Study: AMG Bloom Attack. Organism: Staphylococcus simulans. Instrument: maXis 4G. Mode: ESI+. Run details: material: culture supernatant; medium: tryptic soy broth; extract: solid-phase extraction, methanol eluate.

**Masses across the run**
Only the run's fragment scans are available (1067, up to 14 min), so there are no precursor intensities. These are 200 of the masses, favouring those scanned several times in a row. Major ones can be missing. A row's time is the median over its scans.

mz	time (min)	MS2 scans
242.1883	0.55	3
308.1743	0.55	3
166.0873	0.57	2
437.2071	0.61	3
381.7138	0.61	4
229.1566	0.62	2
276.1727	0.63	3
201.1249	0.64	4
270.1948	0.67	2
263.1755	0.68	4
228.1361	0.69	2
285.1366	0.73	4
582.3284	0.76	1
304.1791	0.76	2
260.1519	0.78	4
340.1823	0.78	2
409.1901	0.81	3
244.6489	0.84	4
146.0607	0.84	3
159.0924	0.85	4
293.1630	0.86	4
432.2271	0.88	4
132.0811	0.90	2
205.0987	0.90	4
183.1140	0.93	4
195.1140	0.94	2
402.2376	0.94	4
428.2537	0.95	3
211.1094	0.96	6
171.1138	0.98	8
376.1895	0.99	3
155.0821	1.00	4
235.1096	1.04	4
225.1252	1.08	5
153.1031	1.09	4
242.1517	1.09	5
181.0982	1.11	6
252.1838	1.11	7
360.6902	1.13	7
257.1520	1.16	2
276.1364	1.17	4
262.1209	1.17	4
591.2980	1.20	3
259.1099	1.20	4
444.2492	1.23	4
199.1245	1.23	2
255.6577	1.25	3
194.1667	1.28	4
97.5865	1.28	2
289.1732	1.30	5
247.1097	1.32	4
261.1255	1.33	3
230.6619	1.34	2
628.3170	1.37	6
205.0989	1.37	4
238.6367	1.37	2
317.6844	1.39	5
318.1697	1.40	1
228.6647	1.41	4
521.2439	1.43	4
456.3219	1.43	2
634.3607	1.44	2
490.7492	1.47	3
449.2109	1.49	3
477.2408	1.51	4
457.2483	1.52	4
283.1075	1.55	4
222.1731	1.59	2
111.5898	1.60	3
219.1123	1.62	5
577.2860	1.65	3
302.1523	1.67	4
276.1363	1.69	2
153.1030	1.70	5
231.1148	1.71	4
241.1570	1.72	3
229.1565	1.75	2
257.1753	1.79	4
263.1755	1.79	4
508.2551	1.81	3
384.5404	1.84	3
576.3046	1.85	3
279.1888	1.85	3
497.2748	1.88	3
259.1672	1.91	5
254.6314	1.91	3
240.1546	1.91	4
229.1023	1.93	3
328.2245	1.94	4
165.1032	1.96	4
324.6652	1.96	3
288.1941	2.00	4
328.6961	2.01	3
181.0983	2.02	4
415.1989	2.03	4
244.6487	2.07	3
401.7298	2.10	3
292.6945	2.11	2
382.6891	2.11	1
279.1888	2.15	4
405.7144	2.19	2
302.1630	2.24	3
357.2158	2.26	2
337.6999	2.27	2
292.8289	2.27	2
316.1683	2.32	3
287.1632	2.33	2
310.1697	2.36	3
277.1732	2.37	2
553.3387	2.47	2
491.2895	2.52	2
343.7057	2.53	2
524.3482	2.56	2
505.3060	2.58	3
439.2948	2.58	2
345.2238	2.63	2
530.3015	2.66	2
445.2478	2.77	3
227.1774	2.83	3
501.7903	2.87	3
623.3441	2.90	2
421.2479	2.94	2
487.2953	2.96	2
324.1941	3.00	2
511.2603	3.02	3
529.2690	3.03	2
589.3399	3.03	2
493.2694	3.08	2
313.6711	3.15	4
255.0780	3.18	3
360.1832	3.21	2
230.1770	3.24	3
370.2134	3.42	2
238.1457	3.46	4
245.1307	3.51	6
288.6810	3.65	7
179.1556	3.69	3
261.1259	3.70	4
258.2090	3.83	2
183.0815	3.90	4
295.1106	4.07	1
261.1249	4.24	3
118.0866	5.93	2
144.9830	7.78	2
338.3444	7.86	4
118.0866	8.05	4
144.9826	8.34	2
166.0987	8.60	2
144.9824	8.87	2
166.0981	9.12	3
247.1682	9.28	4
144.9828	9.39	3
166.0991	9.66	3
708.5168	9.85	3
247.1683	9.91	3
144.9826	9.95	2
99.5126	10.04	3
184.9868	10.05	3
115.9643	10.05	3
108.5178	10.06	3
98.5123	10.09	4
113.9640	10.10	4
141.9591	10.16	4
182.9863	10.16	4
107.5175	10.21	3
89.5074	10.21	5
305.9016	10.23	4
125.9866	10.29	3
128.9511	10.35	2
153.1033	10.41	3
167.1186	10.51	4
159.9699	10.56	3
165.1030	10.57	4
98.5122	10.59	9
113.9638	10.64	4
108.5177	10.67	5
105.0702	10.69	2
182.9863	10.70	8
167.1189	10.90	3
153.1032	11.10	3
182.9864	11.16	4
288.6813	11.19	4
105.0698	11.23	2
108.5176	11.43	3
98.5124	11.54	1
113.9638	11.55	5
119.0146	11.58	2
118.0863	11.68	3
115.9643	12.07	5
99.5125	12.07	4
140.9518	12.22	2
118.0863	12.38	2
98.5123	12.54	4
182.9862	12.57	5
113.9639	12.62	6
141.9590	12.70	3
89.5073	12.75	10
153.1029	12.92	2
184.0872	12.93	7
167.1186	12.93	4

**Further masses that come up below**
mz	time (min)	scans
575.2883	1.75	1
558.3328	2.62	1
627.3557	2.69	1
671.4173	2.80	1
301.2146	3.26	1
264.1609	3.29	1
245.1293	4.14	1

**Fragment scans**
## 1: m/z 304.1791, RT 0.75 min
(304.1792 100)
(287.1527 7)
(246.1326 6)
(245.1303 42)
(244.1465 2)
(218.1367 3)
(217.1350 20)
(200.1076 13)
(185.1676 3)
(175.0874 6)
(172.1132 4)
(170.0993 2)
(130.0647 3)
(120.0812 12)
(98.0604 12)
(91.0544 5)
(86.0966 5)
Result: Mass differences fit NH3 to 287.1527. [M+H]+ of C15H21N5O2; probably N=C(N)NCCCC1NC(=O)C(Cc2ccccc2)NC1=O or a near isomer. Likely class: Carboxylic acids and derivatives.

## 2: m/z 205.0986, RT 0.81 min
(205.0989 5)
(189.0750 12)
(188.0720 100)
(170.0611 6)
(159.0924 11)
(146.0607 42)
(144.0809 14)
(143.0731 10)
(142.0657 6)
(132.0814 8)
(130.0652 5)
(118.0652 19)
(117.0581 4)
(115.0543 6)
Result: [M+H]+ of Tryptophan (C11H12N2O2); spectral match. [nH]1cc(CC(N)C(=O)O)c2ccccc12 The isomer O=C(O)CNCc1c[nH]c2ccccc12 fits about as well.

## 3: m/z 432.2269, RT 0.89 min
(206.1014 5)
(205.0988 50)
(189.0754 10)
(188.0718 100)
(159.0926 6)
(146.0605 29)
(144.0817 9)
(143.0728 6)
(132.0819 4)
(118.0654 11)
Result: Tentatively CC(C)CC(NC(=O)C(N)CC(N)=O)C(=O)NC(Cc1c[nH]c2ccccc12)C(=O)O or a related isomer (C21H29N5O5, [M+H]+). Likely class: Polypeptides.
Candidates for C21H29N5O5 [M+H]+, with the chance of each: CC(C)CC(NC(=O)C(N)CC(N)=O)C(=O)NC(Cc1c[nH]c2ccccc12)C(=O)O 0.23; CCC(C)C(NC(=O)C(N)CC(N)=O)C(=O)NC(Cc1c[nH]c2ccccc12)C(=O)O 0.07; not listed 0.70

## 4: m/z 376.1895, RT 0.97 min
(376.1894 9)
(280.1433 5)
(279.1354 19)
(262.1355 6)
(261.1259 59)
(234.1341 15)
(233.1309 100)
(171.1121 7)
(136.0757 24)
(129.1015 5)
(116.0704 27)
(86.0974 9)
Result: [M+H]+ of C19H25N3O5; probably Pro-Tyr-Pro, O=C(NC(Cc1ccc(O)cc1)C(=O)N1CCCC1C(=O)O)C1CCCN1 or a near isomer.

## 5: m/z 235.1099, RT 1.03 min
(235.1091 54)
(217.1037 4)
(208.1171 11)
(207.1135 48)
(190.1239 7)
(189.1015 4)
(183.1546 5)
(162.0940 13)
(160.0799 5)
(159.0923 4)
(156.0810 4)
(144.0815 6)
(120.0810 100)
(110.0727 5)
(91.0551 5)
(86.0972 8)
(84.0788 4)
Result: [M+H]+ of C12H14N2O3; probably CYCLO(-PHE-SER), O=C1NC(Cc2ccccc2)C(=O)NC1CO or a near isomer.

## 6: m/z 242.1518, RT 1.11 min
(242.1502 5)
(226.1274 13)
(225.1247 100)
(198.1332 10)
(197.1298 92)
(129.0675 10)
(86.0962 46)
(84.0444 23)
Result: Mass differences fit NH3 to 225.1247, CH3NO to 197.1298. Tentatively CC(C)CC1NC(=O)C(CCC(N)=O)NC1=O or a related isomer (C11H19N3O3, [M+H]+). Likely class: Carboxylic acids and derivatives.

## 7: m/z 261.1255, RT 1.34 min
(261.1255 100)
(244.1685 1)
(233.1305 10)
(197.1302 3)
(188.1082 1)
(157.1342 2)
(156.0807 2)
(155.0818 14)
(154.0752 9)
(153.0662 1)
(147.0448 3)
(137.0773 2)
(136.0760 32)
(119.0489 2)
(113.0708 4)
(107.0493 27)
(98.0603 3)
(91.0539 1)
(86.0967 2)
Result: C14H16N2O3, [M+H]+: cyclo(tyrosyl-prolyl) or an isomer (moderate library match). C1(=O)C(Cc2ccc(O)cc2)N=C(O)C2CCCN12. Compound class: Organic acids and derivatives > Carboxylic acids and derivatives.

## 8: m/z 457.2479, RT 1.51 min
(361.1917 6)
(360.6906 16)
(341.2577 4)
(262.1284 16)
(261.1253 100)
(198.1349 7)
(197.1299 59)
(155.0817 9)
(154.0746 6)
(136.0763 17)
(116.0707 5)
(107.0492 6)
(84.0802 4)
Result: Tentatively Mabetailiamide, CC(C)C1NC(=O)C2CCCN2C(=O)C(Cc2ccc(O)cc2)NC(=O)C2CCCN2C1=O or a related isomer (C24H32N4O5, [M+H]+). Likely class: Carboxylic acids and derivatives.

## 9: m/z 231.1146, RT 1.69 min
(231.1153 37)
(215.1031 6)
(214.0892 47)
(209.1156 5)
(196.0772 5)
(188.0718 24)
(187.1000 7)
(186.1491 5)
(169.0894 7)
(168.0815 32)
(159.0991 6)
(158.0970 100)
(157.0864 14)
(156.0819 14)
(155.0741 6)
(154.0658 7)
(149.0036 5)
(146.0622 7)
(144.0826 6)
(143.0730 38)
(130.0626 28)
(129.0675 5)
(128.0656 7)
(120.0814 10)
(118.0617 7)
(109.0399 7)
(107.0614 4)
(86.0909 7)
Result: Tentative: Tetrahydroharman-3-carboxylic acid (C13H14N2O2, [M+H]+), CC1NC(C(=O)O)Cc2c1[nH]c1ccccc21, or a close isomer.

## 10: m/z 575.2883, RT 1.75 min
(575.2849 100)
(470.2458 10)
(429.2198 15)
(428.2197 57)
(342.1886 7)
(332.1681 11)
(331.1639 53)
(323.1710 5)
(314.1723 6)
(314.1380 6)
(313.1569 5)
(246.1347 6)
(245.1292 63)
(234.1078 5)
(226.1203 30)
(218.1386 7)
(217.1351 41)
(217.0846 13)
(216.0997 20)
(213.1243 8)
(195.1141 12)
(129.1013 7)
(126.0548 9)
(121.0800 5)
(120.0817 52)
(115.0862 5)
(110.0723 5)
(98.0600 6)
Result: [M+H]+ of C27H38N6O8; probably NC(=O)CCC(NC(=O)C1CCCN1C(=O)C1CCCN1C(=O)C(N)Cc1ccccc1)C(=O)NC(CO)C(=O)O or a near isomer. Likely class: Polypeptides.

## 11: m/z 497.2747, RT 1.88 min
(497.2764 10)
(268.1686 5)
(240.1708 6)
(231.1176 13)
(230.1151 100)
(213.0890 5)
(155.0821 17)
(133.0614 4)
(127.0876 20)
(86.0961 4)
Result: Tentatively CCC(C)C(NC(=O)C1CCCN1C(=O)CN)C(=O)N1CCCC1C(=O)NC(CC(N)=O)C(=O)O or a related isomer (C22H36N6O7, [M+H]+). Likely class: Polypeptides.

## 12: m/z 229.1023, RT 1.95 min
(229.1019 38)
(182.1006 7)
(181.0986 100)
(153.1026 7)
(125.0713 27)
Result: Mass differences fit CH4S to 181.0986. Tentatively cyclo(methionylpropyl), CSCCC1NC(=O)C2CCCN2C1=O or a related isomer (C10H16N2O2S, [M+H]+).

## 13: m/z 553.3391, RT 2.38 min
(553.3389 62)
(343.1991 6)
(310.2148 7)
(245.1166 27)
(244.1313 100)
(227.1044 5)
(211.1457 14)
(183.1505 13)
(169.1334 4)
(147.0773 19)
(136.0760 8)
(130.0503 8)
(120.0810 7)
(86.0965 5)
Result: Tentatively CC(C)CC(N)C(=O)N1CCCC1C(=O)NC(C(=O)N1CCCC1C(=O)NC(CCC(N)=O)C(=O)O)C(C)C or a related isomer (C26H44N6O7, [M+H]+).

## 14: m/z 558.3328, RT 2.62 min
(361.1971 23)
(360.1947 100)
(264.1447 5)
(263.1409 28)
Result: [M+H]+ of C29H43N5O6; probably CC(C)C(N)C(=O)NC(C(=O)N1CCCC1C(=O)N1CCCC1C(=O)NC(Cc1ccccc1)C(=O)O)C(C)C or a near isomer.

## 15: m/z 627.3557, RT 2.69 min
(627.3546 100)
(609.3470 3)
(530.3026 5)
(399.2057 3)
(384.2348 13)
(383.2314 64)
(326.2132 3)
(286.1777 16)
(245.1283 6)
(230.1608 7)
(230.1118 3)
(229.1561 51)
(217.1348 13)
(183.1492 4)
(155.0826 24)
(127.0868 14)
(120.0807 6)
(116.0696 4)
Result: [M+H]+ of C32H46N6O7; probably Isoleucine, L-prolyl-phenylalanyl-prolylglycyl-prolyl-, CCC(C)C(NC(=O)C1CCCN1C(=O)CNC(=O)C1CCCN1C(=O)C(Cc1ccccc1)NC(=O)C1CCCN1)C(=O)O or a near isomer.

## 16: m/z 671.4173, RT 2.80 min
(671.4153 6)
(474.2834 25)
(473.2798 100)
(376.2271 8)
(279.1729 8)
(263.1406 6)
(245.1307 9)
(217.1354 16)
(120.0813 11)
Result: Tentatively CC(C)CC(NC(=O)C(Cc1ccccc1)NC(=O)C1CCCN1C(=O)C1CCCN1C(=O)C(NC(=O)C(N)C(C)C)C(C)C)C(=O)O or a related isomer (C35H54N6O7, [M+H]+). Likely class: Polypeptides.

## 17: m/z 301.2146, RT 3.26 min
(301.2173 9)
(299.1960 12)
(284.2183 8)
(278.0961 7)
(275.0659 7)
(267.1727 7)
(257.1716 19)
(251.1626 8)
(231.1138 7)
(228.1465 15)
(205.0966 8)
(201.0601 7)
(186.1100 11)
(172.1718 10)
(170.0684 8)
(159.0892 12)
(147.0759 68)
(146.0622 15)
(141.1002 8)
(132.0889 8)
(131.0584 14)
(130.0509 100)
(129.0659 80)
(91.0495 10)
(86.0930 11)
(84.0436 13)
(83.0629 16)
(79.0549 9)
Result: Mass differences fit C5H7NO3 to 172.1718. Tentatively Gln-C10:0, CCCCCCCCCC(=O)NC(CCC(N)=O)C(=O)O or a related isomer (C15H28N2O4, [M+H]+). Likely class: Carboxylic acids and derivatives.
Candidates for C15H28N2O4 [M+H]+, with the chance of each: Gln-C10:0, CCCCCCCCCC(=O)NC(CCC(N)=O)C(=O)O 0.31; not listed 0.69

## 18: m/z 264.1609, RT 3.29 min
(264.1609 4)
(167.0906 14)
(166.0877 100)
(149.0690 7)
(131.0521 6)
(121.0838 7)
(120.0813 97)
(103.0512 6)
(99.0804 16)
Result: Formula C15H21NO3, ion [M+H]+. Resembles Phe-C6:0 (CCCCCC(=O)NC(Cc1ccccc1)C(=O)O) but not peak for peak; possibly an isomer.

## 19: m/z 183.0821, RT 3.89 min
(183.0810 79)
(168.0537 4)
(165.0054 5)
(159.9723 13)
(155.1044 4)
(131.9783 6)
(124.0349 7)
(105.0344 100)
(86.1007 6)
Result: Mass differences fit C6H6 to 105.0344. [M+H]+ of C13H10O, probably Benzophenone, O=C(c1ccccc1)c1ccccc1. Likely class: Benzene and substituted derivatives. A better scan would help confirm this.
Candidates for C13H10O [M+H]+, with the chance of each: Benzophenone, O=C(c1ccccc1)c1ccccc1 0.87; not listed 0.13

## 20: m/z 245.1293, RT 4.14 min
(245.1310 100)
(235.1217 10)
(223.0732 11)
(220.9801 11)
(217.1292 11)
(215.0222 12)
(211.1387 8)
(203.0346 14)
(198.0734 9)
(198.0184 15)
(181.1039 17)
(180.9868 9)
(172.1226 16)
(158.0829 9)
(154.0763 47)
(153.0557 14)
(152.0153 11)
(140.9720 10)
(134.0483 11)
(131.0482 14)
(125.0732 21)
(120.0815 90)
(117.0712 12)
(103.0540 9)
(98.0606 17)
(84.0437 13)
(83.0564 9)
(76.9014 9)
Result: Tentatively cyclo(L-Phe-D-Pro), O=C1NC(Cc2ccccc2)C(=O)N2CCCC12 or a related isomer (C14H16N2O2, [M+H]+).

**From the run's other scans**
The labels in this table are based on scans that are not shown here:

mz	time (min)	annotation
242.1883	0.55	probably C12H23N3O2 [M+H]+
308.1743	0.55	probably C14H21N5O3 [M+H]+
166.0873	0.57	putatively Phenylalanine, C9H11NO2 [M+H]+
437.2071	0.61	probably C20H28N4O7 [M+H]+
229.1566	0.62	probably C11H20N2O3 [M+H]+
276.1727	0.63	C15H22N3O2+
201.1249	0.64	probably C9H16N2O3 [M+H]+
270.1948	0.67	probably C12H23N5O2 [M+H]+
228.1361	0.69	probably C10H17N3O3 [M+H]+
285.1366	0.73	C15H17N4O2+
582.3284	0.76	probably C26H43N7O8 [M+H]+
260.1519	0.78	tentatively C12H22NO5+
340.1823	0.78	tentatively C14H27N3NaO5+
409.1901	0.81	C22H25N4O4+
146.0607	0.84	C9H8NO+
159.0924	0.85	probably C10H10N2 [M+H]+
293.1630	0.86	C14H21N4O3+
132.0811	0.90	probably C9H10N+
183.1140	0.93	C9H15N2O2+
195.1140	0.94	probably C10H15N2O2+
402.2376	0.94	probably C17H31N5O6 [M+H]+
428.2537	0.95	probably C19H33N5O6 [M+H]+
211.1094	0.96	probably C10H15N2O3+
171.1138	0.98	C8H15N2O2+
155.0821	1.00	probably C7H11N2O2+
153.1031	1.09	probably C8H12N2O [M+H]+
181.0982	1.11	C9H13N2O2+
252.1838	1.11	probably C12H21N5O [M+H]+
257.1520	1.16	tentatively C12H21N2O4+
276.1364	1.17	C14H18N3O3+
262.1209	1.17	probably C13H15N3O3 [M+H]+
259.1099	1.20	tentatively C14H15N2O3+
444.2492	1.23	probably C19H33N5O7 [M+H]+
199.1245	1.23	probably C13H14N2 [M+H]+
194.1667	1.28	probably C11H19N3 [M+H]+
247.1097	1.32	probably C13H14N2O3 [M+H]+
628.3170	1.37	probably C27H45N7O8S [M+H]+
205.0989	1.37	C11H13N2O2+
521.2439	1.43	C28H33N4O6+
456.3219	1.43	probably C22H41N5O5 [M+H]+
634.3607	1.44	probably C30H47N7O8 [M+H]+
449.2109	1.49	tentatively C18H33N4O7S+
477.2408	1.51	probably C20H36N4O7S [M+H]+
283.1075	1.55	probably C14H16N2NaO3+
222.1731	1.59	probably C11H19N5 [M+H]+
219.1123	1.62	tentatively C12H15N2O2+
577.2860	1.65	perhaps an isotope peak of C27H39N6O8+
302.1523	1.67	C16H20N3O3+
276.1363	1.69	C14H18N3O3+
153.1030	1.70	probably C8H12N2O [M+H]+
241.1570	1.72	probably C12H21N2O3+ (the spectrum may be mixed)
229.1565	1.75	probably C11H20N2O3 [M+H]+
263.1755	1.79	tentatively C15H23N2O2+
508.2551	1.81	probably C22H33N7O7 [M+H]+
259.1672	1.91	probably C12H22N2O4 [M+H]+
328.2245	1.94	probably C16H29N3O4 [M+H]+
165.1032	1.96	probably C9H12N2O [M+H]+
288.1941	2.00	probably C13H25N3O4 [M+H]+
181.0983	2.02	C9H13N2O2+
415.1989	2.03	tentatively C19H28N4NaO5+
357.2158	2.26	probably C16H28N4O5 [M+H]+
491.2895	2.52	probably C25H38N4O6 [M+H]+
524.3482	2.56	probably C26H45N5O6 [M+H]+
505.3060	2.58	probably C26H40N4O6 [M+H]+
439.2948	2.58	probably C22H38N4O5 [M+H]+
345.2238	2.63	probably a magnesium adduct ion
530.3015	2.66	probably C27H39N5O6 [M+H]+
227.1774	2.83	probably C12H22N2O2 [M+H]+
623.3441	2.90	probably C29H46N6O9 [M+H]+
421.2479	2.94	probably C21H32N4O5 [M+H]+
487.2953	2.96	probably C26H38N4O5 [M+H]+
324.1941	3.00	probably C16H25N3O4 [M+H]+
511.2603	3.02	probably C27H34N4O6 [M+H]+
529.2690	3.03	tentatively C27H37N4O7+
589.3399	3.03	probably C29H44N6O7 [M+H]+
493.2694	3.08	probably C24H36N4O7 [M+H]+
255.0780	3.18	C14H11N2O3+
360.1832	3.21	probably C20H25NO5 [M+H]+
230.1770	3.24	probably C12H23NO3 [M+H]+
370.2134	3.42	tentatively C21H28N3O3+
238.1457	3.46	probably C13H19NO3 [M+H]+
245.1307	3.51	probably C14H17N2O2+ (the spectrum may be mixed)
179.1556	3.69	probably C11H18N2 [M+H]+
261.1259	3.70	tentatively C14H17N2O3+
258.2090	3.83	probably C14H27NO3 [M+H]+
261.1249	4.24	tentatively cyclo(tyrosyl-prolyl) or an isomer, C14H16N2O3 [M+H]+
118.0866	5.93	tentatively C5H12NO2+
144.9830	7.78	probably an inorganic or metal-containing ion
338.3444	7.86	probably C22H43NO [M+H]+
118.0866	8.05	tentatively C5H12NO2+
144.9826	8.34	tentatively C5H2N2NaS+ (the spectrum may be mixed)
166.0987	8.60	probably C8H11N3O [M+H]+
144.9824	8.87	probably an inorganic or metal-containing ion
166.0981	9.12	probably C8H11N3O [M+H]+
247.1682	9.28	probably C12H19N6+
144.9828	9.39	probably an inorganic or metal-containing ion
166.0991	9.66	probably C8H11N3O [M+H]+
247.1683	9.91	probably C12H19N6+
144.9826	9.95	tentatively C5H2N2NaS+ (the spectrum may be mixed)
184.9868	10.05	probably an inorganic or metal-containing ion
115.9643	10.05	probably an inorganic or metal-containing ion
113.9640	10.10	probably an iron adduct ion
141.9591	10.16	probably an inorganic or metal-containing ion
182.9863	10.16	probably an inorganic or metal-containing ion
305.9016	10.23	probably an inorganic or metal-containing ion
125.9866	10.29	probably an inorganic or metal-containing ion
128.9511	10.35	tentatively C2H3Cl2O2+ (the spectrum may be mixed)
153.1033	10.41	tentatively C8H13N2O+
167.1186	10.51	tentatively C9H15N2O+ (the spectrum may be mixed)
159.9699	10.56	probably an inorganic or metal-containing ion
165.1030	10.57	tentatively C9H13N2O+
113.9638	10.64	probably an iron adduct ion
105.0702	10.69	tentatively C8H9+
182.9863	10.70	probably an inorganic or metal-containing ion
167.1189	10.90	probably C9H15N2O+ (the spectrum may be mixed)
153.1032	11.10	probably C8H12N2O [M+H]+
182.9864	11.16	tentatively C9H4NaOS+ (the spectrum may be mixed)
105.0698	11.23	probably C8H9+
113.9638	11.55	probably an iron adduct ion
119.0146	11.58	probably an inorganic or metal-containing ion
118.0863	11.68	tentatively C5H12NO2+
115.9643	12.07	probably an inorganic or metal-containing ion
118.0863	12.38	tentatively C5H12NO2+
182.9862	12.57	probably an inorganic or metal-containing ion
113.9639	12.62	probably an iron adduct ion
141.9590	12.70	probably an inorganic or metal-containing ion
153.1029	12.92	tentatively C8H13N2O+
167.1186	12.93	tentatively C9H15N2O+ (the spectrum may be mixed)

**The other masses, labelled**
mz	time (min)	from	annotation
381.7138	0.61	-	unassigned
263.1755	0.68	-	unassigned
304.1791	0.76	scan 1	likely N=C(N)NCCCC1NC(=O)C(Cc2ccccc2)NC1=O or an isomer, C15H21N5O2 [M+H]+
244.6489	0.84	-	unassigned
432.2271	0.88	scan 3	tentatively CC(C)CC(NC(=O)C(N)CC(N)=O)C(=O)NC(Cc1c[nH]c2ccccc12)C(=O)O or an isomer, C21H29N5O5 [M+H]+
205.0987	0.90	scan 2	putatively Tryptophan or an isomer, C11H12N2O2 [M+H]+
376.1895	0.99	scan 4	likely Pro-Tyr-Pro or an isomer, C19H25N3O5 [M+H]+
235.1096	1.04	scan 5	likely CYCLO(-PHE-SER) or an isomer, C12H14N2O3 [M+H]+
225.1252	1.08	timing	probably [M+H-NH3]+ of the molecule that gives 242.1517 (tentatively CC(C)CC1NC(=O)C(CCC(N)=O)NC1=O or an isomer)
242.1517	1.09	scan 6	tentatively CC(C)CC1NC(=O)C(CCC(N)=O)NC1=O or an isomer, C11H19N3O3 [M+H]+
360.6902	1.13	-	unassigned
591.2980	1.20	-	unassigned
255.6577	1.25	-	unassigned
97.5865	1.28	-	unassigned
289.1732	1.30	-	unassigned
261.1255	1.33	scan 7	tentatively cyclo(tyrosyl-prolyl) or an isomer, C14H16N2O3 [M+H]+
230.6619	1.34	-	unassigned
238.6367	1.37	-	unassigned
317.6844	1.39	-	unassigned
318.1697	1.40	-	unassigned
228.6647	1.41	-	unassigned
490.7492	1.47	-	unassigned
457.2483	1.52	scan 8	tentatively Mabetailiamide or an isomer, C24H32N4O5 [M+H]+
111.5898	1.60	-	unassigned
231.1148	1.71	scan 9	tentatively Tetrahydroharman-3-carboxylic acid or an isomer, C13H14N2O2 [M+H]+
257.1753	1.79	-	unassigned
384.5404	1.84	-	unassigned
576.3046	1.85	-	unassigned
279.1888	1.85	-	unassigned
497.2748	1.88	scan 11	tentatively CCC(C)C(NC(=O)C1CCCN1C(=O)CN)C(=O)N1CCCC1C(=O)NC(CC(N)=O)C(=O)O or an isomer, C22H36N6O7 [M+H]+
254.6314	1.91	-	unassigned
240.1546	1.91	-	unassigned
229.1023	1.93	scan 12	tentatively cyclo(methionylpropyl) or an isomer, C10H16N2O2S [M+H]+
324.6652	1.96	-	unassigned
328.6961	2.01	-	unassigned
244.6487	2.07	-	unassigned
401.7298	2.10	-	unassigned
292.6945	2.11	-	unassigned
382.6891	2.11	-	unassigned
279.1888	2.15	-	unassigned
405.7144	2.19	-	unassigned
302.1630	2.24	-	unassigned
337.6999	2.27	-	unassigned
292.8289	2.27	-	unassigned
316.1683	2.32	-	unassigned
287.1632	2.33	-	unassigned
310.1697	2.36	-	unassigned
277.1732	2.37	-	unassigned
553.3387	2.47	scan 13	tentatively CC(C)CC(N)C(=O)N1CCCC1C(=O)NC(C(=O)N1CCCC1C(=O)NC(CCC(N)=O)C(=O)O)C(C)C or an isomer, C26H44N6O7 [M+H]+
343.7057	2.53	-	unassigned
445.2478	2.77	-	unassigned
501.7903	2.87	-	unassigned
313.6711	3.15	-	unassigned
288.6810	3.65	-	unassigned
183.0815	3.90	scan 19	likely Benzophenone, C13H10O [M+H]+, usually a lab contaminant
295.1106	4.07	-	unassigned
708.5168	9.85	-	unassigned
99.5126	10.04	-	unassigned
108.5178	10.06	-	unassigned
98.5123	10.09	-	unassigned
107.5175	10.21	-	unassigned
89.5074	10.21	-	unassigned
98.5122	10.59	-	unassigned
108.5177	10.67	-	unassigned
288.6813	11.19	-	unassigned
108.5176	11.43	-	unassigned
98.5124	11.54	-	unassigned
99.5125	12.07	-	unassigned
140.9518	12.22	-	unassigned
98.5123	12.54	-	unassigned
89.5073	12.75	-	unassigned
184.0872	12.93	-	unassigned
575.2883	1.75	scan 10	likely NC(=O)CCC(NC(=O)C1CCCN1C(=O)C1CCCN1C(=O)C(N)Cc1ccccc1)C(=O)NC(CO)C(=O)O or an isomer, C27H38N6O8 [M+H]+
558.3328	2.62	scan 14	likely CC(C)C(N)C(=O)NC(C(=O)N1CCCC1C(=O)N1CCCC1C(=O)NC(Cc1ccccc1)C(=O)O)C(C)C or an isomer, C29H43N5O6 [M+H]+
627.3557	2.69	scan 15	likely Isoleucine, L-prolyl-phenylalanyl-prolylglycyl-prolyl- or an isomer, C32H46N6O7 [M+H]+
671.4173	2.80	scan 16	tentatively CC(C)CC(NC(=O)C(Cc1ccccc1)NC(=O)C1CCCN1C(=O)C1CCCN1C(=O)C(NC(=O)C(N)C(C)C)C(C)C)C(=O)O or an isomer, C35H54N6O7 [M+H]+
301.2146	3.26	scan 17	tentatively Gln-C10:0 or an isomer, C15H28N2O4 [M+H]+
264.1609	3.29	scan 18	tentatively Phe-C6:0 or an isomer, C15H21NO3 [M+H]+
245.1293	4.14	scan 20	tentatively cyclo(L-Phe-D-Pro) or an isomer, C14H16N2O2 [M+H]+

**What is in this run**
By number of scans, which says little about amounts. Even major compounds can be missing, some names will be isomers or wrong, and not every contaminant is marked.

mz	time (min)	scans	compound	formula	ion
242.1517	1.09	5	tentatively CC(C)CC1NC(=O)C(CCC(N)=O)NC1=O or an isomer	C11H19N3O3	[M+H]+
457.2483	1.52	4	tentatively Mabetailiamide or an isomer	C24H32N4O5	[M+H]+
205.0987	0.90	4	putatively Tryptophan or an isomer	C11H12N2O2	[M+H]+
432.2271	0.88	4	tentatively CC(C)CC(NC(=O)C(N)CC(N)=O)C(=O)NC(Cc1c[nH]c2ccccc12)C(=O)O or an isomer	C21H29N5O5	[M+H]+
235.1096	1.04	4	likely CYCLO(-PHE-SER) or an isomer	C12H14N2O3	[M+H]+
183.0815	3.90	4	likely Benzophenone, usually a lab contaminant	C13H10O	[M+H]+
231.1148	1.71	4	tentatively Tetrahydroharman-3-carboxylic acid or an isomer	C13H14N2O2	[M+H]+
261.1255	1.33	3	tentatively cyclo(tyrosyl-prolyl) or an isomer	C14H16N2O3	[M+H]+
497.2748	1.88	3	tentatively CCC(C)C(NC(=O)C1CCCN1C(=O)CN)C(=O)N1CCCC1C(=O)NC(CC(N)=O)C(=O)O or an isomer	C22H36N6O7	[M+H]+
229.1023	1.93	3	tentatively cyclo(methionylpropyl) or an isomer	C10H16N2O2S	[M+H]+
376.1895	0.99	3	likely Pro-Tyr-Pro or an isomer	C19H25N3O5	[M+H]+
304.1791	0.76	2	likely N=C(N)NCCCC1NC(=O)C(Cc2ccccc2)NC1=O or an isomer	C15H21N5O2	[M+H]+
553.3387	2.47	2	tentatively CC(C)CC(N)C(=O)N1CCCC1C(=O)NC(C(=O)N1CCCC1C(=O)NC(CCC(N)=O)C(=O)O)C(C)C or an isomer	C26H44N6O7	[M+H]+
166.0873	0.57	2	putatively Phenylalanine	C9H11NO2	[M+H]+
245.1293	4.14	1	tentatively cyclo(L-Phe-D-Pro) or an isomer	C14H16N2O2	[M+H]+
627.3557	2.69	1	likely Isoleucine, L-prolyl-phenylalanyl-prolylglycyl-prolyl- or an isomer	C32H46N6O7	[M+H]+
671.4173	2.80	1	tentatively CC(C)CC(NC(=O)C(Cc1ccccc1)NC(=O)C1CCCN1C(=O)C1CCCN1C(=O)C(NC(=O)C(N)C(C)C)C(C)C)C(=O)O or an isomer	C35H54N6O7	[M+H]+
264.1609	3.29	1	tentatively Phe-C6:0 or an isomer	C15H21NO3	[M+H]+
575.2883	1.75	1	likely NC(=O)CCC(NC(=O)C1CCCN1C(=O)C1CCCN1C(=O)C(N)Cc1ccccc1)C(=O)NC(CO)C(=O)O or an isomer	C27H38N6O8	[M+H]+
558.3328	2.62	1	likely CC(C)C(N)C(=O)NC(C(=O)N1CCCC1C(=O)N1CCCC1C(=O)NC(Cc1ccccc1)C(=O)O)C(C)C or an isomer	C29H43N5O6	[M+H]+
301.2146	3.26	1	tentatively Gln-C10:0 or an isomer	C15H28N2O4	[M+H]+